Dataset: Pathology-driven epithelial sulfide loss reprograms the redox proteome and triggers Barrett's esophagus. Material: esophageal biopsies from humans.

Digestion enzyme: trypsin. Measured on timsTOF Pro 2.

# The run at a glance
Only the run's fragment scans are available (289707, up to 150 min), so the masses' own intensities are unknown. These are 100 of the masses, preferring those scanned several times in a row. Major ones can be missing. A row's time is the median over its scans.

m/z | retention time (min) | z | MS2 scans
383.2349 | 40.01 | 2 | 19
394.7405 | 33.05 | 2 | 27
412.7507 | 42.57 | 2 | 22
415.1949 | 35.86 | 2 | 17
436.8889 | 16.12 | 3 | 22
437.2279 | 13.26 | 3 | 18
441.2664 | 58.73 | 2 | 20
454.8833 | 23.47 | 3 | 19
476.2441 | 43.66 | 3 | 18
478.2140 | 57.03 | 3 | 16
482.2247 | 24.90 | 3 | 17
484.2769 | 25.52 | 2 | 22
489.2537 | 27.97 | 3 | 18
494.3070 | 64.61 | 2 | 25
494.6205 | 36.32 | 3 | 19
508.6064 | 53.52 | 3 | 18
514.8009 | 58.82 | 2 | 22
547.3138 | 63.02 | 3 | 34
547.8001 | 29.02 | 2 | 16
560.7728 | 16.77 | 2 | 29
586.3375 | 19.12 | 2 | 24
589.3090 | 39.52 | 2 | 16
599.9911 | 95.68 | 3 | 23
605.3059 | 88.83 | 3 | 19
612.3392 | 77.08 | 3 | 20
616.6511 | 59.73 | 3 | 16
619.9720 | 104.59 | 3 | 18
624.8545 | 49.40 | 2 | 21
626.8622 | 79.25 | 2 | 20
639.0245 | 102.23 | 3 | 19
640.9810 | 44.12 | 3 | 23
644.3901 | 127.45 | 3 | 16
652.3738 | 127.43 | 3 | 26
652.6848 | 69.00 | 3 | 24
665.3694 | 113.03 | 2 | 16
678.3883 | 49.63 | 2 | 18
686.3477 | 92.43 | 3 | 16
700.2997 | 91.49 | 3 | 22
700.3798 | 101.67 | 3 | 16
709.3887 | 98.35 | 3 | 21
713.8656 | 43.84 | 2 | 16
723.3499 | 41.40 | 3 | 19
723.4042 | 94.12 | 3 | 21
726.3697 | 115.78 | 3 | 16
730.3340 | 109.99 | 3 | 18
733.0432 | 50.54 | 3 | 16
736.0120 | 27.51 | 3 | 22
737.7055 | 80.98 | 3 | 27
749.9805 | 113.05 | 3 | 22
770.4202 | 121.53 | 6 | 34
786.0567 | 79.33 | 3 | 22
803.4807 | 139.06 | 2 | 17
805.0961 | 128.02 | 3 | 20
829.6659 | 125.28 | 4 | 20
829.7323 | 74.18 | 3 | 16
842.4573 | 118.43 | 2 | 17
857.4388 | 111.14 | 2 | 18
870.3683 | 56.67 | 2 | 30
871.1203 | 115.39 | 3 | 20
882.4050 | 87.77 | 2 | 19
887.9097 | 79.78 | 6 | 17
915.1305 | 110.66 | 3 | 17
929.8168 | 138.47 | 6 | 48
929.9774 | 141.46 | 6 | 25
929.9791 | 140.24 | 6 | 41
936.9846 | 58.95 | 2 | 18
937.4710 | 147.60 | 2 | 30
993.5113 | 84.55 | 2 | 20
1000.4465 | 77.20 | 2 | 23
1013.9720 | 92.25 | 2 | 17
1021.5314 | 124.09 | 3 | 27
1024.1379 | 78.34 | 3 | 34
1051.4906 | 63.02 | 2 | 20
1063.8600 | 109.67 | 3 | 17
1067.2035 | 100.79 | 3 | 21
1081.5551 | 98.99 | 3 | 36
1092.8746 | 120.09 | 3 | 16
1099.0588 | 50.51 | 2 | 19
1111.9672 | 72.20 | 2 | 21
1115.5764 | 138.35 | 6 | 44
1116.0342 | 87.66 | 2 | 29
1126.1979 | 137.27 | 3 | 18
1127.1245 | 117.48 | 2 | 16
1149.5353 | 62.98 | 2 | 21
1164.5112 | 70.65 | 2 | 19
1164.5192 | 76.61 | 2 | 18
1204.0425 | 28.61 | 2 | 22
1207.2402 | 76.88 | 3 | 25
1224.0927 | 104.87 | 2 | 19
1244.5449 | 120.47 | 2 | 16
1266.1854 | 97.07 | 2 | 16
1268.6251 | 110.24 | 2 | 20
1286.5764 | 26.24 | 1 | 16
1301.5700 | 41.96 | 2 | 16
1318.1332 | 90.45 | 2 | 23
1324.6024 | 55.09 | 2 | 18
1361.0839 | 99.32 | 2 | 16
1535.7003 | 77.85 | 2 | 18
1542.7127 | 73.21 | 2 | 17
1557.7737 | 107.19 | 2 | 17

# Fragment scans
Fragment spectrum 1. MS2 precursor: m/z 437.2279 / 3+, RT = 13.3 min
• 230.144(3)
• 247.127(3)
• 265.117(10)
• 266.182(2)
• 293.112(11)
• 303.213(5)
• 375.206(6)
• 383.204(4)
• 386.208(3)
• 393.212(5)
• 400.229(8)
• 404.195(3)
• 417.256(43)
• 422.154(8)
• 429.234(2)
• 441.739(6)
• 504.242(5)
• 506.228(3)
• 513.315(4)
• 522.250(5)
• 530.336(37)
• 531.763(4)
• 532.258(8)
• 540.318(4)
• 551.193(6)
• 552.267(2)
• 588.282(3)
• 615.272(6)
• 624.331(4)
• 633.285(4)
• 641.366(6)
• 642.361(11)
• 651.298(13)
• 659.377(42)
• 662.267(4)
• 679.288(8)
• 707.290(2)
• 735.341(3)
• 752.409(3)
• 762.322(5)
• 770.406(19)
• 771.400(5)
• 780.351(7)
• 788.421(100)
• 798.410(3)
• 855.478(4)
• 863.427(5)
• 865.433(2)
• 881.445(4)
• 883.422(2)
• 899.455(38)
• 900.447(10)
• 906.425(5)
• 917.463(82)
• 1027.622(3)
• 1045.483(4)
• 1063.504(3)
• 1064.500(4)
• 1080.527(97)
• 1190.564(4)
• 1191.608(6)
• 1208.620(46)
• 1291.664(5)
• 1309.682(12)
Possible peptides: {"TKYEEEINKR": "99%"}
Protein: Keratin, type II cytoskeletal 4 (KRT4, P19013) (or a close relative), a common contaminant
Labelled peaks:
| m/z | ion |
|---|---|
| 303.213 | y2 |
| 417.256 | y3 |
| 530.336 | y4 |
| 659.377 | y5 |
| 788.421 | y6 |
| 917.463 | y7 |
| 1080.527 | y8 |
| 1208.620 | y9 |
| 393.212 | b3 |
| 522.250 | b4 |
| 651.298 | b5 |
| 780.351 | b6 |
| 504.242 | b8(2+) |
| 400.229 | y3-17 |
| 513.315 | y4-17 |
| 641.366 | y5-18 |
| 642.361 | y5-17 |
| 770.406 | y6-18 |
| 771.400 | y6-17 |
| 386.208 | y6-17(2+) |
| 899.455 | y7-18 |
| 900.447 | y7-17 |
| 1063.504 | y8-17 |
| 531.763 | y8-18(2+) |
| 532.258 | y8-17(2+) |
| 1191.608 | y9-17 |
| 375.206 | b3-18 |
| 633.285 | b5-18 |
| 762.322 | b6-18 |
| 265.117 | YE-28 internal |
| 293.112 | YE internal |
| 422.154 | YEE internal |
| 551.193 | YEEE internal |

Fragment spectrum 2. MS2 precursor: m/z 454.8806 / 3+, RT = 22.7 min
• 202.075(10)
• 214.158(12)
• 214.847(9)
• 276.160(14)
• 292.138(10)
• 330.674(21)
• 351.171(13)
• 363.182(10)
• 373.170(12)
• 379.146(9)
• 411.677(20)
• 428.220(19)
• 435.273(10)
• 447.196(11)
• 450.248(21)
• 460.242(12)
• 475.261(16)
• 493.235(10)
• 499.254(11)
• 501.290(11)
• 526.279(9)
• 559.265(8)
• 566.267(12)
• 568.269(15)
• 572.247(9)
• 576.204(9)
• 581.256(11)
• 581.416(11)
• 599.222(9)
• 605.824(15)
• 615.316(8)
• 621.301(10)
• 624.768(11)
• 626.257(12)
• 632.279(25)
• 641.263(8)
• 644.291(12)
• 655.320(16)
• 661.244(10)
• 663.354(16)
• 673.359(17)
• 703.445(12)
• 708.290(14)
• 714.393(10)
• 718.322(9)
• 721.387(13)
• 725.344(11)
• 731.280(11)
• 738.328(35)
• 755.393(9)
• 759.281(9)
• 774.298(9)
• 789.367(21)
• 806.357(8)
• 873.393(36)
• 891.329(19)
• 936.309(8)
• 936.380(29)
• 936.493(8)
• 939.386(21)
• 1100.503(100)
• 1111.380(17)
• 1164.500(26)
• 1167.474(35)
Possible peptides: {"VVDLM(ox)AHM(ox)ASKE": "90%"}
Protein: Glyceraldehyde-3-phosphate dehydrogenase (GAPDH, P04406)
Labelled peaks:
| m/z | ion |
|---|---|
| 276.160 | y2 |
| 363.182 | y3 |
| 581.256 | y5 |
| 718.322 | y6 |
| 789.367 | y7 |
| 936.380 | y8 |
| 1164.500 | y10 |
| 632.279 | y11(2+) |
| 1100.503 | y10-64 |

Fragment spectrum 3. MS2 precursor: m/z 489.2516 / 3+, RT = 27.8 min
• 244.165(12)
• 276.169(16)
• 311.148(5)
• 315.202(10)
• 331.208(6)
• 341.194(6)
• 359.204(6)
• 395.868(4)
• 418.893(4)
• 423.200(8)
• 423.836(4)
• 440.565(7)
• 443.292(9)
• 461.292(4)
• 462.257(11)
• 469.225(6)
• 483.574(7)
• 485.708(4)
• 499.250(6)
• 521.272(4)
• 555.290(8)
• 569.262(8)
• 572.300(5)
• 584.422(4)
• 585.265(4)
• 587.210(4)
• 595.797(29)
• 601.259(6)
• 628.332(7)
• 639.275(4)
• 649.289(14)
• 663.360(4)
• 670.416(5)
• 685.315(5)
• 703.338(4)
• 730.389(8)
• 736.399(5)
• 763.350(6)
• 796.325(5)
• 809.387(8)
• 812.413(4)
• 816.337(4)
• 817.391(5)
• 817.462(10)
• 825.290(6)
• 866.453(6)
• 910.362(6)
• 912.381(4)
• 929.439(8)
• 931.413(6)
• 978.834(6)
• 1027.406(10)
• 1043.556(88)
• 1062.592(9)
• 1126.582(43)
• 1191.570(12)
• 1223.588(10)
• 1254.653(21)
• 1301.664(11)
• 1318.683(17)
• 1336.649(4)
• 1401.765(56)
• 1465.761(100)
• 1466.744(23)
Possible peptides: {"FKM(ox)PEM(ox)NIKAPK": "99%"}
Protein: Neuroblast differentiation-associated protein AHNAK (AHNAK, Q09666)
Labelled peaks:
| m/z | ion |
|---|---|
| 244.165 | y2 |
| 315.202 | y3 |
| 443.292 | y4 |
| 670.416 | y6 |
| 817.462 | y7 |
| 1043.556 | y9 |
| 595.797 | y10(2+) |
| 1318.683 | y11 |
| 276.169 | b2 |
| 423.200 | b3 |
| 649.289 | b5 |
| 796.325 | b6 |
| 910.362 | b7 |
| 1126.582 | y10-64 |
| 359.204 | b3-64 |
| 1301.664 | b11-18 |
| 483.574 | precursor-17(3+) |
| 601.259 | PEM(ox)NI internal |

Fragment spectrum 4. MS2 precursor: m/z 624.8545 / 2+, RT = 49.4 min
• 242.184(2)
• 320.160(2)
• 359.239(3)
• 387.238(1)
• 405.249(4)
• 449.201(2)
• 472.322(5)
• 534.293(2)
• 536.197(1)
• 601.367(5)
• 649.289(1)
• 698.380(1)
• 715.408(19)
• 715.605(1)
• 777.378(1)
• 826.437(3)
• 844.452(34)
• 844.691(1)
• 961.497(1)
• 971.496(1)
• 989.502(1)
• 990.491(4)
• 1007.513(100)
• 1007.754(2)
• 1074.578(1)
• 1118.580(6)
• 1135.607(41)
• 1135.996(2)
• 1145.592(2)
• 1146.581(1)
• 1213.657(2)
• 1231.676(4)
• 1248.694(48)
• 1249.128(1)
Possible peptides: {"LKYENELALR": "90%"}
Protein: Keratin, type I cytoskeletal 13 (KRT13, P13646) (or a close relative), a common contaminant
Labelled peaks:
| m/z | ion |
|---|---|
| 359.239 | y3 |
| 472.322 | y4 |
| 601.367 | y5 |
| 715.408 | y6 |
| 844.452 | y7 |
| 1007.513 | y8 |
| 1135.607 | y9 |
| 242.184 | b2 |
| 405.249 | b3 |
| 534.293 | b4 |
| 777.378 | b6 |
| 961.497 | b8 |
| 1074.578 | b9 |
| 698.380 | y6-17 |
| 826.437 | y7-18 |
| 989.502 | y8-18 |
| 990.491 | y8-17 |
| 1118.580 | y9-17 |
| 387.238 | b3-18 |
| 1248.694 | precursor |
| 536.197 | YENE internal |

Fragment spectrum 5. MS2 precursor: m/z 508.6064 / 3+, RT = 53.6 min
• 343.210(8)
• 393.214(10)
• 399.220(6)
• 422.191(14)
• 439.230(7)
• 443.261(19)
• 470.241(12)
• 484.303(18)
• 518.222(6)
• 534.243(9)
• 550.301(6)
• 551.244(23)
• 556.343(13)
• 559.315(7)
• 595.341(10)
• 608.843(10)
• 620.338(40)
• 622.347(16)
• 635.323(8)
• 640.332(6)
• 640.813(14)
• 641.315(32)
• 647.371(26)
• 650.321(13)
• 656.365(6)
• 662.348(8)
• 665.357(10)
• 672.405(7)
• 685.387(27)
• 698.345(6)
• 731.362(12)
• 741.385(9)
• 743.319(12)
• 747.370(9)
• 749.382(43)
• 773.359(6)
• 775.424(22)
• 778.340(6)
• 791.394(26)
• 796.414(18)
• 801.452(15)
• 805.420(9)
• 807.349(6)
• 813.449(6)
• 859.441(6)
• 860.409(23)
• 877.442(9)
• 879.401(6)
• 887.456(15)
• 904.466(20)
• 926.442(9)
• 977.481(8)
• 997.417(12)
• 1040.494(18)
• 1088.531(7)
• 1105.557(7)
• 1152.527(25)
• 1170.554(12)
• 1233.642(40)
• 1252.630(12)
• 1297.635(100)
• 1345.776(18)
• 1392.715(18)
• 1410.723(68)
Possible peptides: {"LLKEYQELM(ox)NVK": "99%"}
Protein: Keratin, type II cytoskeletal 6A (KRT6A, P02538) (or a close relative), a common contaminant
Labelled peaks:
| m/z | ion |
|---|---|
| 620.338 | y5 |
| 749.382 | y6 |
| 877.442 | y7 |
| 439.230 | y7(2+) |
| 1040.494 | y8 |
| 1297.635 | y10 |
| 1410.723 | y11 |
| 484.303 | b4 |
| 647.371 | b5 |
| 775.424 | b6 |
| 904.466 | b7 |
| 443.261 | y4-64 |
| 556.343 | y5-64 |
| 685.387 | y6-64 |
| 731.362 | y6-18 |
| 859.441 | y7-18 |
| 860.409 | y7-17 |
| 1152.527 | y9-17 |
| 1233.642 | y10-64 |
| 640.332 | y10-18(2+) |
| 640.813 | y10-17(2+) |
| 1392.715 | y11-18 |
| 887.456 | b7-17 |
| 518.222 | QELM(ox) internal |

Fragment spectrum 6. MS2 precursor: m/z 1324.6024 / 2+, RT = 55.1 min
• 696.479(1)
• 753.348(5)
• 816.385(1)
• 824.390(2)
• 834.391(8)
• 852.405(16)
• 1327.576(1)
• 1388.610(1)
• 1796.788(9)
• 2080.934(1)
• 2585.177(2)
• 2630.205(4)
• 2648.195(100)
Possible peptides: {"TTTYTQGVPPSQGDLEYQM(ox)STTAR": "60%"}
Protein: Junction plakoglobin (JUP, P14923), if the peptide is right
Labelled peaks:
| m/z | ion |
|---|---|
| 1796.788 | y16 |
| 2080.934 | y19 |
| 753.348 | b7 |
| 852.405 | b8 |
| 834.391 | b8-18 |

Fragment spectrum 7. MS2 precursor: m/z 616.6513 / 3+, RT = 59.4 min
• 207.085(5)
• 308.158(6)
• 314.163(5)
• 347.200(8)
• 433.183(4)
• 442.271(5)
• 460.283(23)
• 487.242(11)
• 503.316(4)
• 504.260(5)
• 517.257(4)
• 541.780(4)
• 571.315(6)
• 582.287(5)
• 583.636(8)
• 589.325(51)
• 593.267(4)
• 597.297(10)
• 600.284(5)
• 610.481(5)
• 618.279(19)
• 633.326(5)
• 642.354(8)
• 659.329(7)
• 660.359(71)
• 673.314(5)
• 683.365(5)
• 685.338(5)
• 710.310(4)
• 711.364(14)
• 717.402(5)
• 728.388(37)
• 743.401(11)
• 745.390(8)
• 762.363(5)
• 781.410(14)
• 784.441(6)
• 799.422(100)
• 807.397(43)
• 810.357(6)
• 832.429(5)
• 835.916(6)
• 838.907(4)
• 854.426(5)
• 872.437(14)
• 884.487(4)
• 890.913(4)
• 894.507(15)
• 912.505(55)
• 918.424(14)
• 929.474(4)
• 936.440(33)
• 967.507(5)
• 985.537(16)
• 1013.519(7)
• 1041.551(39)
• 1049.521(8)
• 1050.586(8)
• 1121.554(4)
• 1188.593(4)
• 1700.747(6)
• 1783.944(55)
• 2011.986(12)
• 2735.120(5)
Possible peptides: {"KTQEQLALEM(ox)AELTAR": "99%"}
Protein: Moesin (MSN, P26038)
Labelled peaks:
| m/z | ion |
|---|---|
| 347.200 | y3 |
| 460.283 | y4 |
| 589.325 | y5 |
| 660.359 | y6 |
| 807.397 | y7 |
| 936.440 | y8 |
| 1049.521 | y9 |
| 487.242 | b4 |
| 308.158 | b5(2+) |
| 728.388 | b6 |
| 799.422 | b7 |
| 912.505 | b8 |
| 1041.551 | b9 |
| 1188.593 | b10 |
| 442.271 | y4-18 |
| 571.315 | y5-18 |
| 642.354 | y6-18 |
| 743.401 | y7-64 |
| 872.437 | y8-64 |
| 918.424 | y8-18 |
| 597.297 | b5-18 |
| 711.364 | b6-17 |
| 781.410 | b7-18 |
| 894.507 | b8-18 |

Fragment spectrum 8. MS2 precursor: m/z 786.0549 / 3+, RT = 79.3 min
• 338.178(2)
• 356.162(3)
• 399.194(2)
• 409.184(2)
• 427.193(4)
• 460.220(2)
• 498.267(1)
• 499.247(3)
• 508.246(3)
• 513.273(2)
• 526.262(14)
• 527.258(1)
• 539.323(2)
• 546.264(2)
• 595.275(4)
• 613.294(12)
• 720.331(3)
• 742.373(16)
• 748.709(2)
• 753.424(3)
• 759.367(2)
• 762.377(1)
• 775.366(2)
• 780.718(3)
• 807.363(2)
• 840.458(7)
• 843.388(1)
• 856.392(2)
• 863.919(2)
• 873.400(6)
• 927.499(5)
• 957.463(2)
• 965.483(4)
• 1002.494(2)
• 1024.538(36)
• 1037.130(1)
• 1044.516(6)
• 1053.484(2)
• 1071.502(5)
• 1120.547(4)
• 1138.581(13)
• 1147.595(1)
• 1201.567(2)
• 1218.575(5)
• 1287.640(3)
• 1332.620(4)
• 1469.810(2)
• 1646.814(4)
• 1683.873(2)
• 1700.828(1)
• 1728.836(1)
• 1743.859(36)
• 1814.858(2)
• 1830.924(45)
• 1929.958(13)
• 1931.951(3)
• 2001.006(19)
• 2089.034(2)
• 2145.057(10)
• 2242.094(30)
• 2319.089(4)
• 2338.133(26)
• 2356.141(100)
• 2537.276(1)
Possible peptides: {"GGPGSAVSPYPTFNPSSDVAALHK": "99%"}
Protein: Annexin A1 (ANXA1, P04083)
Labelled peaks:
| m/z | ion |
|---|---|
| 539.323 | y5 |
| 753.424 | y7 |
| 840.458 | y8 |
| 927.499 | y9 |
| 1024.538 | y10 |
| 1138.581 | y11 |
| 742.373 | y14(2+) |
| 1646.814 | y15 |
| 1743.859 | y16 |
| 1830.924 | y17 |
| 1929.958 | y18 |
| 965.483 | y18(2+) |
| 2001.006 | y19 |
| 1044.516 | y20(2+) |
| 2145.057 | y21 |
| 2242.094 | y22 |
| 356.162 | b5 |
| 427.193 | b6 |
| 526.262 | b7 |
| 613.294 | b8 |
| 873.400 | b10 |
| 1071.502 | b12 |
| 1218.575 | b13 |
| 1332.620 | b14 |
| 863.919 | y16-17(2+) |
| 409.184 | b6-18 |
| 508.246 | b7-18 |
| 595.275 | b8-18 |
| 1053.484 | b12-18 |
| 498.267 | a7 |
| 2356.141 | precursor |
| 460.220 | PTFN internal |
| 499.247 | PGSAVS internal |
| 720.331 | PYPTFN internal |

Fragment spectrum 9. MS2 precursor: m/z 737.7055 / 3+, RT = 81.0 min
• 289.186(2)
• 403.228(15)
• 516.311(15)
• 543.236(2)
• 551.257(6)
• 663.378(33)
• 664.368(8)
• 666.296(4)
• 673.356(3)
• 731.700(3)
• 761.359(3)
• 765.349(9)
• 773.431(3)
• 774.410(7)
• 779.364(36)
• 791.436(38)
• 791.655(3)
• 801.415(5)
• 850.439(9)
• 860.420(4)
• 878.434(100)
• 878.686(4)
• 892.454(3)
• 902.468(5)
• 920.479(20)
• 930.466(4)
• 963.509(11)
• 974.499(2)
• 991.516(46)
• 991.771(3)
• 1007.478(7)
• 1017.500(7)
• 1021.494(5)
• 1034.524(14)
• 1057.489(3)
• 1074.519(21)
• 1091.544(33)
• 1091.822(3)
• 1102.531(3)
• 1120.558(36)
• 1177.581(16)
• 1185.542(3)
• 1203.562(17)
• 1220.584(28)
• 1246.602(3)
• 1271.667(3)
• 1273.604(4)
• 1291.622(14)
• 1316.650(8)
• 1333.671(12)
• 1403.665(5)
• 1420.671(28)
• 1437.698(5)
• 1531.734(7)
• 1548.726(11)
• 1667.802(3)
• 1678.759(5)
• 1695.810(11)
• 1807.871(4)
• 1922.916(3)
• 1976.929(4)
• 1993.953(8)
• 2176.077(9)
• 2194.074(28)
Possible peptides: {"LGEHNIDVLEGNEQFINAAK": "99%"}
Protein: Trypsin (P00761, Sus scrofa), a common contaminant
Labelled peaks:
| m/z | ion |
|---|---|
| 289.186 | y3 |
| 403.228 | y4 |
| 516.311 | y5 |
| 663.378 | y6 |
| 791.436 | y7 |
| 920.479 | y8 |
| 1034.524 | y9 |
| 1091.544 | y10 |
| 1220.584 | y11 |
| 1333.671 | y12 |
| 551.257 | b5 |
| 779.364 | b7 |
| 878.434 | b8 |
| 991.516 | b9 |
| 1120.558 | b10 |
| 1177.581 | b11 |
| 1291.622 | b12 |
| 1420.671 | b13 |
| 1548.726 | b14 |
| 1922.916 | b17 |
| 1993.953 | b18 |
| 774.410 | y7-17 |
| 902.468 | y8-18 |
| 1017.500 | y9-17 |
| 1074.519 | y10-17 |
| 1203.562 | y11-17 |
| 1316.650 | y12-17 |
| 761.359 | b7-18 |
| 860.420 | b8-18 |
| 974.499 | b9-17 |
| 1273.604 | b12-18 |
| 1678.759 | b15-17 |
| 1976.929 | b18-17 |
| 850.439 | a8 |
| 731.700 | precursor-18(3+) |

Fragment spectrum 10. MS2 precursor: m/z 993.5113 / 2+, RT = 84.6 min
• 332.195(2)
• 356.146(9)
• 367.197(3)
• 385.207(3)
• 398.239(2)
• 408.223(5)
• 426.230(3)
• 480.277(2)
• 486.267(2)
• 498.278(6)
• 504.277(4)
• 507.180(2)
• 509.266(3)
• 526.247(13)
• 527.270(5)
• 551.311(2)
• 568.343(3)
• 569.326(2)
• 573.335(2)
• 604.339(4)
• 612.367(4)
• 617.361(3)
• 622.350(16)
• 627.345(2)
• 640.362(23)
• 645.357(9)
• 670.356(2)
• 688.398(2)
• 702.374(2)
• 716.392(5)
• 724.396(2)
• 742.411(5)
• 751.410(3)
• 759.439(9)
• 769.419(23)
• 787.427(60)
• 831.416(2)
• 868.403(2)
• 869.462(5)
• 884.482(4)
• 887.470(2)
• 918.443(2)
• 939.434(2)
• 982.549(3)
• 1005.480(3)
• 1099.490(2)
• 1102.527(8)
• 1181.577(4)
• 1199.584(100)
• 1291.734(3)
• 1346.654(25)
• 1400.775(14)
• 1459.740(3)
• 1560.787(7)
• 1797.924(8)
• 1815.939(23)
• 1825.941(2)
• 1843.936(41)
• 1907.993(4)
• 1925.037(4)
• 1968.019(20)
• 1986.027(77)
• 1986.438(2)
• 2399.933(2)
Possible peptides: {"AAPSVTLFPPSSEELQANK": "99%"}
Protein: Immunoglobulin lambda constant 2 (IGLC2, P0DOY2) (or a close relative)
Labelled peaks:
| m/z | ion |
|---|---|
| 332.195 | y3 |
| 573.335 | y5 |
| 702.374 | y6 |
| 831.416 | y7 |
| 918.443 | y8 |
| 1005.480 | y9 |
| 1102.527 | y10 |
| 1199.584 | y11 |
| 1346.654 | y12 |
| 1459.740 | y13 |
| 1560.787 | y14 |
| 1843.936 | y17 |
| 426.230 | b5 |
| 527.270 | b6 |
| 640.362 | b7 |
| 787.427 | b8 |
| 884.482 | b9 |
| 1181.577 | y11-18 |
| 1825.941 | y17-18 |
| 408.223 | b5-18 |
| 509.266 | b6-18 |
| 622.350 | b7-18 |
| 769.419 | b8-18 |
| 398.239 | a5 |
| 612.367 | a7 |
| 759.439 | a8 |
| 385.207 | PSVT internal |
| 645.357 | PSVTLF internal |

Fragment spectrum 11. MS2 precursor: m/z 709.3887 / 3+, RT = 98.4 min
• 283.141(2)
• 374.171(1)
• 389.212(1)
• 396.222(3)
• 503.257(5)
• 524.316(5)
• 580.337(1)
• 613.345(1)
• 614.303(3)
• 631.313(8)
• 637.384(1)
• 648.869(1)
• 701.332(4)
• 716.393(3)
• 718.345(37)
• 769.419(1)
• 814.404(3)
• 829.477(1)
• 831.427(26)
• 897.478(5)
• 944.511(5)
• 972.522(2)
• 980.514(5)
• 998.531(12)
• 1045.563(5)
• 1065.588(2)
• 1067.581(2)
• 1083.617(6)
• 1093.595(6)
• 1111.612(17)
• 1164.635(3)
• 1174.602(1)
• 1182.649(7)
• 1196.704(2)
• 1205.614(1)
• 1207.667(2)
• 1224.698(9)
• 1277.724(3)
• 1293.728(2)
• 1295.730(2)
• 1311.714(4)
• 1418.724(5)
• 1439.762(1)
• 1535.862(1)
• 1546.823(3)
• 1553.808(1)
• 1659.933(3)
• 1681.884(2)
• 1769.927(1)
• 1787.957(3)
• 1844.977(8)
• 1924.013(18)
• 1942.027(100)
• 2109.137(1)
Possible peptides: {"ALPGQLKPFETLLSQNQGGK": "99%"}
Protein: Glutathione S-transferase P (GSTP1, P09211)
Labelled peaks:
| m/z | ion |
|---|---|
| 389.212 | y4 |
| 503.257 | y5 |
| 631.313 | y6 |
| 718.345 | y7 |
| 831.427 | y8 |
| 944.511 | y9 |
| 1045.563 | y10 |
| 1174.602 | y11 |
| 1418.724 | y13 |
| 1546.823 | y14 |
| 1787.957 | y16 |
| 1844.977 | y17 |
| 1942.027 | y18 |
| 580.337 | b6 |
| 1182.649 | b11 |
| 1295.730 | b12 |
| 814.404 | y8-17 |
| 1924.013 | y18-18 |
| 1164.635 | b11-18 |
| 1277.724 | b12-18 |
| 283.141 | PGQ internal |
| 374.171 | PFE internal |
| 396.222 | LPGQ internal |
| 524.316 | PGQLK internal |

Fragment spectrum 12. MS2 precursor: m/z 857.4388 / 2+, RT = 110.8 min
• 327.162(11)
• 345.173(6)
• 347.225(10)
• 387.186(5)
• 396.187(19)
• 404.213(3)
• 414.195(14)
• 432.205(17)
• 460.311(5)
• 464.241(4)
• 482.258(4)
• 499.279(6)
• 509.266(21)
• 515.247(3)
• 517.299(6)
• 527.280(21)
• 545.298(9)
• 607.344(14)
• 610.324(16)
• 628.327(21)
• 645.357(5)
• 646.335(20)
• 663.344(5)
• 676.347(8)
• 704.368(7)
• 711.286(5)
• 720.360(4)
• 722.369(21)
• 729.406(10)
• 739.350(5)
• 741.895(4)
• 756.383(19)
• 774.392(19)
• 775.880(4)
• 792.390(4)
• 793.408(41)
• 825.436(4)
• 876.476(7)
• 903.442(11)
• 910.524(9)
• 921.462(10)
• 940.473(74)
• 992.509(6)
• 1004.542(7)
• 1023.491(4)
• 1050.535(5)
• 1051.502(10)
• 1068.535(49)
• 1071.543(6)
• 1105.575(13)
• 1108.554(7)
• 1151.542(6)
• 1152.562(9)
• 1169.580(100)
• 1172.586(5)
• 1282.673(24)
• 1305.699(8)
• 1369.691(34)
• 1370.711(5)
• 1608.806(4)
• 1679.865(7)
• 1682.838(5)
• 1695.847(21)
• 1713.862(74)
Possible peptides: {"SGSLSLTQFADM(ox)ISLK": "99%"}
Protein: Desmoplakin (DSP, P15924)
Labelled peaks:
| m/z | ion |
|---|---|
| 347.225 | y3 |
| 460.311 | y4 |
| 607.344 | y5 |
| 722.369 | y6 |
| 793.408 | y7 |
| 940.473 | y8 |
| 1068.535 | y9 |
| 1169.580 | y10 |
| 1282.673 | y11 |
| 1369.691 | y12 |
| 741.895 | y13(2+) |
| 345.173 | b4 |
| 432.205 | b5 |
| 545.298 | b6 |
| 646.335 | b7 |
| 774.392 | b8 |
| 921.462 | b9 |
| 992.509 | b10 |
| 704.368 | y6-18 |
| 729.406 | y7-64 |
| 876.476 | y8-64 |
| 1050.535 | y9-18 |
| 1051.502 | y9-17 |
| 1105.575 | y10-64 |
| 1152.562 | y10-17 |
| 1305.699 | y12-64 |
| 676.347 | y12-18(2+) |
| 1608.806 | y15-18 |
| 327.162 | b4-18 |
| 414.195 | b5-18 |
| 527.280 | b6-18 |
| 628.327 | b7-18 |
| 756.383 | b8-18 |
| 903.442 | b9-18 |
| 404.213 | a5 |
| 825.436 | precursor-64(2+) |
| 1713.862 | precursor |

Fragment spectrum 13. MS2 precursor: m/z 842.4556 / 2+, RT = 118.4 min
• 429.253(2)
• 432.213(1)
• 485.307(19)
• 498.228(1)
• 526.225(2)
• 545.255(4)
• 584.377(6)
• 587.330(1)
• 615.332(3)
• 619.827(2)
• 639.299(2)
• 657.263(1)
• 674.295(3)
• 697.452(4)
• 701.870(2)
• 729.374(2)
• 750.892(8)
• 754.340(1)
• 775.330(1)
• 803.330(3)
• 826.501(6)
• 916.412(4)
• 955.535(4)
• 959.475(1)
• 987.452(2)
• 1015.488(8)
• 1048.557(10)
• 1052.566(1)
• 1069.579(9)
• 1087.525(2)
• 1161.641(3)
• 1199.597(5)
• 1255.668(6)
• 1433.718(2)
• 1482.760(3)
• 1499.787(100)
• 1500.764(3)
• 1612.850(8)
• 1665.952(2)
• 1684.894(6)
Possible peptides: {"ALPFWNEEIVPQIK": "99%"}
Protein: Phosphoglycerate mutase 1 (PGAM1, P18669) (or a close relative)
Labelled peaks:
| m/z | ion |
|---|---|
| 485.307 | y4 |
| 584.377 | y5 |
| 697.452 | y6 |
| 826.501 | y7 |
| 955.535 | y8 |
| 1069.579 | y9 |
| 1255.668 | y10 |
| 701.870 | y11(2+) |
| 1499.787 | y12 |
| 1612.850 | y13 |
| 429.253 | b4 |
| 615.332 | b5 |
| 729.374 | b6 |
| 987.452 | b8 |
| 1199.597 | b10 |
| 1052.566 | y9-17 |
| 619.827 | y10-17(2+) |
| 1482.760 | y12-17 |
| 587.330 | a5 |
| 674.295 | PFWNE internal |
| 803.330 | PFWNEE internal |

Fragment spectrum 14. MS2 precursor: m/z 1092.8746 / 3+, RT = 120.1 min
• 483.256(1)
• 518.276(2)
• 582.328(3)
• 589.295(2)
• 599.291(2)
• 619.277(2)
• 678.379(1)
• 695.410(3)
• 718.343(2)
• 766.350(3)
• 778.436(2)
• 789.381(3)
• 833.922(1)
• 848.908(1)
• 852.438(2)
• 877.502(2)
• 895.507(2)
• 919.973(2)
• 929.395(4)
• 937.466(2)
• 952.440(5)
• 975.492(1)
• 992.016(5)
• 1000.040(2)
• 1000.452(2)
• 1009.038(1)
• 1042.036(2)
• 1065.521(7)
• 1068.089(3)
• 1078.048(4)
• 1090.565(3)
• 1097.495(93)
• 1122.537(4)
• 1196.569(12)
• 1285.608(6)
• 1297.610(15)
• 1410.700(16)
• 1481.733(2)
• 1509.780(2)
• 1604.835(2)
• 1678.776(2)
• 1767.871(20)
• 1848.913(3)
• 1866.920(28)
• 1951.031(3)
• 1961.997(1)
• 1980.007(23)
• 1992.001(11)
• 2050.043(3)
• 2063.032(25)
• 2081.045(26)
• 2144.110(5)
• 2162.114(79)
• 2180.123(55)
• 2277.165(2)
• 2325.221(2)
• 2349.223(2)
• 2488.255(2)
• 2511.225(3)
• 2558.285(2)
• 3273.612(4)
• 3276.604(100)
Possible peptides: {"M(ox)KEIAEAYLGYPVTNAVITVPAYFNDSQR": "99%"}
Protein: Heat shock 70 kDa protein 1A (HSPA1A, P0DMV8)
Labelled peaks:
| m/z | ion |
|---|---|
| 619.277 | y5 |
| 766.350 | y6 |
| 929.395 | y7 |
| 1000.452 | y8 |
| 1097.495 | y9 |
| 1196.569 | y10 |
| 1297.610 | y11 |
| 1410.700 | y12 |
| 1509.780 | y13 |
| 1992.001 | y18 |
| 1078.048 | y19(2+) |
| 2325.221 | y21 |
| 2488.255 | y22 |
| 589.295 | b5 |
| 718.343 | b6 |
| 789.381 | b7 |
| 952.440 | b8 |
| 1065.521 | b9 |
| 1122.537 | b10 |
| 1285.608 | b11 |
| 1481.733 | b13 |
| 848.908 | b15(2+) |
| 1767.871 | b16 |
| 1866.920 | b17 |
| 1980.007 | b18 |
| 2081.045 | b19 |
| 2180.123 | b20 |
| 1090.565 | b20(2+) |
| 2277.165 | b21 |
| 1848.913 | b17-18 |
| 1961.997 | b18-18 |
| 2063.032 | b19-18 |
| 2162.114 | b20-18 |
| 3276.604 | precursor |
| 483.256 | PVTNA internal |

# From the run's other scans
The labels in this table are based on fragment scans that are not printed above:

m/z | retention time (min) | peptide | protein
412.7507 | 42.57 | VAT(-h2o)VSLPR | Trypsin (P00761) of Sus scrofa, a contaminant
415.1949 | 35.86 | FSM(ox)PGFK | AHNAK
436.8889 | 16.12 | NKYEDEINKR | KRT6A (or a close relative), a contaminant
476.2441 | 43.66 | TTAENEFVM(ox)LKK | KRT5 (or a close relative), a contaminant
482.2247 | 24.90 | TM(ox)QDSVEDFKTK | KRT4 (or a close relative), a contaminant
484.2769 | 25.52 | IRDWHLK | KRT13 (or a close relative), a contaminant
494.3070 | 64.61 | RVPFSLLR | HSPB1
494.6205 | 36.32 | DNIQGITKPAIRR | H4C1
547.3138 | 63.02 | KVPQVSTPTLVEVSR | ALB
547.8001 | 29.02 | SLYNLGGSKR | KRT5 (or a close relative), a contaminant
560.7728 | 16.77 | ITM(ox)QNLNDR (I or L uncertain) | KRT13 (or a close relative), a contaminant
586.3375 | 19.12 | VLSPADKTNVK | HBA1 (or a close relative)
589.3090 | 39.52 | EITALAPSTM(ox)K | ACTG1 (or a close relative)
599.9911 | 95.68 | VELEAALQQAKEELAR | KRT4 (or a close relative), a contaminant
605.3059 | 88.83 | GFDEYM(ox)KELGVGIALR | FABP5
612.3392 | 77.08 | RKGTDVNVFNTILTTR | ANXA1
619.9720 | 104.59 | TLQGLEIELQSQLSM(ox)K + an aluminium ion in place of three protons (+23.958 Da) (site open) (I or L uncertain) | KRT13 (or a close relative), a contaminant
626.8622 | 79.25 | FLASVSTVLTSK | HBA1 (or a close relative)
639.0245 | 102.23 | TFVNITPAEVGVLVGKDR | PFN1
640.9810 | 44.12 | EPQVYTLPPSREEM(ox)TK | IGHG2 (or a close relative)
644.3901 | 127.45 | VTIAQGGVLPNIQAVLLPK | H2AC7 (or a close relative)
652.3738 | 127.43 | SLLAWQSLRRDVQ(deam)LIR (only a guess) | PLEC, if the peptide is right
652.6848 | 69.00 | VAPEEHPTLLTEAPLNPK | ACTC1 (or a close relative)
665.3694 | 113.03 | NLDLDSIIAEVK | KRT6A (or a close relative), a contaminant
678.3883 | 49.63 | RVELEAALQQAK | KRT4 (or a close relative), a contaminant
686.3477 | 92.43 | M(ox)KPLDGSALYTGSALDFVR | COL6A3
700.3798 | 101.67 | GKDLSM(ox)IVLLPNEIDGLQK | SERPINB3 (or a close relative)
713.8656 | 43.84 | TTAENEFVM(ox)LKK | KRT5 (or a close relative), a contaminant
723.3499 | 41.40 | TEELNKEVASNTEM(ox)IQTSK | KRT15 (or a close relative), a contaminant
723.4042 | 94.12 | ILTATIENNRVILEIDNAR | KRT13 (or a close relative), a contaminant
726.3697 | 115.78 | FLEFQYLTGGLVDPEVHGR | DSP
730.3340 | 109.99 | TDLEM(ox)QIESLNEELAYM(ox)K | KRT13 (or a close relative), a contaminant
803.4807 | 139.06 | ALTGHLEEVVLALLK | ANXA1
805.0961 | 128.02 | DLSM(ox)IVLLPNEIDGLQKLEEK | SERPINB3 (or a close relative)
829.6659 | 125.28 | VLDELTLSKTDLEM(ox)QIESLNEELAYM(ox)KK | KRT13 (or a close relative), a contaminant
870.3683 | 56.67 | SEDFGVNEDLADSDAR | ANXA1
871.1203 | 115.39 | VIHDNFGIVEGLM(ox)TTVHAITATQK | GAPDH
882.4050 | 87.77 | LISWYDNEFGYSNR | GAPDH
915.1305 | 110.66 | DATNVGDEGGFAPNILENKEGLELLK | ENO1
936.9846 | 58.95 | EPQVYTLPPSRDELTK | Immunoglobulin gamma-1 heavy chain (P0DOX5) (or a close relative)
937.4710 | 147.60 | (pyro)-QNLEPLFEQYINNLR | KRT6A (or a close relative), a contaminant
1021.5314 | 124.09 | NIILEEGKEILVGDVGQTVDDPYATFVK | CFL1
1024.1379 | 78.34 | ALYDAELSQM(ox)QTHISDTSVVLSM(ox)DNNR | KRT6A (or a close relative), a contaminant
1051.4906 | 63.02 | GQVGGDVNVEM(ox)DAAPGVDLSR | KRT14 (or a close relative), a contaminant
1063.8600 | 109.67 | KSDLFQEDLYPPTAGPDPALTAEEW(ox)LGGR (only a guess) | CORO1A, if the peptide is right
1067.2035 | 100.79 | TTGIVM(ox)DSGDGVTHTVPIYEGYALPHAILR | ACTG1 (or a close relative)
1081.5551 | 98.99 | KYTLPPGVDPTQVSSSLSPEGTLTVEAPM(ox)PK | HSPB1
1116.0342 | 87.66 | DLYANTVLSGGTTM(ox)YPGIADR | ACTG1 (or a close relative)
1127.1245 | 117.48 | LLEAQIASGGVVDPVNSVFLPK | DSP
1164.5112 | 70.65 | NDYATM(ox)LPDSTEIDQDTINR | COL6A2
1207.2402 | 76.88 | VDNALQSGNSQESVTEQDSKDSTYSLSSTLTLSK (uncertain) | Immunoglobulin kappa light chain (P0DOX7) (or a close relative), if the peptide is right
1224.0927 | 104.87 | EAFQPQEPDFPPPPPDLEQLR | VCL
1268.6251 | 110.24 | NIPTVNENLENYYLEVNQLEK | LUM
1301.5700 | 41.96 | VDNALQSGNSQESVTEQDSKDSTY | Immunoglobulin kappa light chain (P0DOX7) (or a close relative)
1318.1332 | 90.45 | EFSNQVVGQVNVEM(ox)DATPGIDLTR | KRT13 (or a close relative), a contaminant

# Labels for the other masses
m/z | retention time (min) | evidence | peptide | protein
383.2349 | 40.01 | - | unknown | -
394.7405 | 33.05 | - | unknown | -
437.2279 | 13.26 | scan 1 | TKYEEEINKR | KRT4 (or a close relative), a contaminant
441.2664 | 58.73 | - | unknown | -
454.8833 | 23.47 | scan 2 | VVDLM(ox)AHM(ox)ASKE | GAPDH
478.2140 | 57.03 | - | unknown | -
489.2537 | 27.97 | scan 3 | FKM(ox)PEM(ox)NIKAPK | AHNAK
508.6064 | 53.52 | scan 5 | LLKEYQELM(ox)NVK | KRT6A (or a close relative), a contaminant
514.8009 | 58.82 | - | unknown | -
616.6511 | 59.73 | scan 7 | KTQEQLALEM(ox)AELTAR | MSN
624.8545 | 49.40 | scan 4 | LKYENELALR | KRT13 (or a close relative), a contaminant
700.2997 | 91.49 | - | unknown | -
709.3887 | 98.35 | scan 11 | ALPGQLKPFETLLSQNQGGK | GSTP1
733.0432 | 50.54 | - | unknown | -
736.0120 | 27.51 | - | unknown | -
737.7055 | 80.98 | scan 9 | LGEHNIDVLEGNEQFINAAK | Trypsin (P00761) of Sus scrofa, a contaminant
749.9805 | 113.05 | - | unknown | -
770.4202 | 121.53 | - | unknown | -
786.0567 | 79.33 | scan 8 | GGPGSAVSPYPTFNPSSDVAALHK | ANXA1
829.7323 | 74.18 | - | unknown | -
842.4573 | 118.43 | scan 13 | ALPFWNEEIVPQIK | PGAM1 (or a close relative)
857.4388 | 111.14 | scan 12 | SGSLSLTQFADM(ox)ISLK | DSP
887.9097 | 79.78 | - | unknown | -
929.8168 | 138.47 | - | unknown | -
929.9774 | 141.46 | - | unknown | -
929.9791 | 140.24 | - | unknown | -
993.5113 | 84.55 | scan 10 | AAPSVTLFPPSSEELQANK | IGLC2 (or a close relative)
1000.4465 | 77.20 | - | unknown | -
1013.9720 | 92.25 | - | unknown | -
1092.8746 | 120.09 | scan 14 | M(ox)KEIAEAYLGYPVTNAVITVPAYFNDSQR | HSPA1A
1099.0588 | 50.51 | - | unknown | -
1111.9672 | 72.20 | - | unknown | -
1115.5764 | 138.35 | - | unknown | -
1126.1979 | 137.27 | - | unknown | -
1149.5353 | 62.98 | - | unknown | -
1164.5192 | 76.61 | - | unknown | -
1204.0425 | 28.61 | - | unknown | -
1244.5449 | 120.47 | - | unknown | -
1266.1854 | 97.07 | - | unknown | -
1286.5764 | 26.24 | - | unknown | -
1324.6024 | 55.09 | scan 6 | TTTYTQGVPPSQGDLEYQM(ox)STTAR (uncertain) | JUP, if the peptide is right
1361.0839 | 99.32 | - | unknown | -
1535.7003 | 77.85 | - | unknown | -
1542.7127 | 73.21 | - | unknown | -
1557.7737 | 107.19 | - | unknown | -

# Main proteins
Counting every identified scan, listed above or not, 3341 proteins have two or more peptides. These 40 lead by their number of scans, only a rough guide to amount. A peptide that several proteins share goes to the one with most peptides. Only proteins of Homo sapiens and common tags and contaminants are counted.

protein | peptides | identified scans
Keratin, type I cytoskeletal 13 (KRT13, P13646), a common contaminant | 124 | 1329
Neuroblast differentiation-associated protein AHNAK (AHNAK, Q09666) | 434 | 1210
Keratin, type II cytoskeletal 4 (KRT4, P19013), a common contaminant | 152 | 960
Desmoplakin (DSP, P15924) | 231 | 499
Keratin, type II cytoskeletal 6A (KRT6A, P02538), a common contaminant | 102 | 490
Myosin-9 (MYH9, P35579) | 163 | 401
Collagen alpha-3(VI) chain (COL6A3, P12111) | 162 | 389
Annexin A1 (ANXA1, P04083) | 85 | 372
Plectin (PLEC, Q15149) | 242 | 369
Keratin, type II cytoskeletal 5 (KRT5, P13647), a common contaminant | 67 | 358
Periplakin (PPL, O60437) | 152 | 342
Hemoglobin subunit beta (HBB, P68871) | 29 | 309
Heat shock protein beta-1 (HSPB1, P04792) | 57 | 275
Filamin-A (FLNA, P21333) | 135 | 273
Envoplakin (EVPL, Q92817) | 140 | 271
Actin, cytoplasmic 2 (ACTG1, P63261) (or a close relative) | 67 | 262
Myosin-11 (MYH11, P35749) | 130 | 255
Glyceraldehyde-3-phosphate dehydrogenase (GAPDH, P04406) | 60 | 248
Spectrin alpha chain, non-erythrocytic 1 (SPTAN1, Q13813) | 148 | 240
Hemoglobin subunit alpha (HBA1, P69905) | 46 | 226
Keratin, type I cytoskeletal 19 (KRT19, P08727) | 55 | 218
Serpin B3 (SERPINB3, P29508) | 59 | 210
Alpha-enolase (ENO1, P06733) | 50 | 205
Vimentin (VIM, P08670) | 63 | 200
Apolipoprotein B-100 (APOB, P04114) | 136 | 187
Filamin-B (FLNB, O75369) | 112 | 185
Heat shock cognate 71 kDa protein (HSPA8, P11142) | 56 | 184
Prelamin-A/C (LMNA, P02545) | 70 | 180
Albumin (ALB, P02768) | 54 | 174
Ras GTPase-activating-like protein IQGAP1 (IQGAP1, P46940) | 87 | 164
Alpha-actinin-4 (ACTN4, O43707) | 64 | 158
Cytoplasmic dynein 1 heavy chain 1 (DYNC1H1, Q14204) | 110 | 156
Talin-1 (TLN1, Q9Y490) | 79 | 156
14-3-3 protein sigma (SFN, P31947) | 29 | 152
Pyruvate kinase PKM (PKM, P14618) | 49 | 148
Complement C3 (C3, P01024) | 83 | 147
60 kDa heat shock protein, mitochondrial (HSPD1, P10809) | 45 | 147
Spectrin beta chain, non-erythrocytic 1 (SPTBN1, Q01082) | 97 | 143
Keratin, type I cytoskeletal 15 (KRT15, P19012), a common contaminant | 30 | 142
Annexin A2 (ANXA2, P07355) | 52 | 141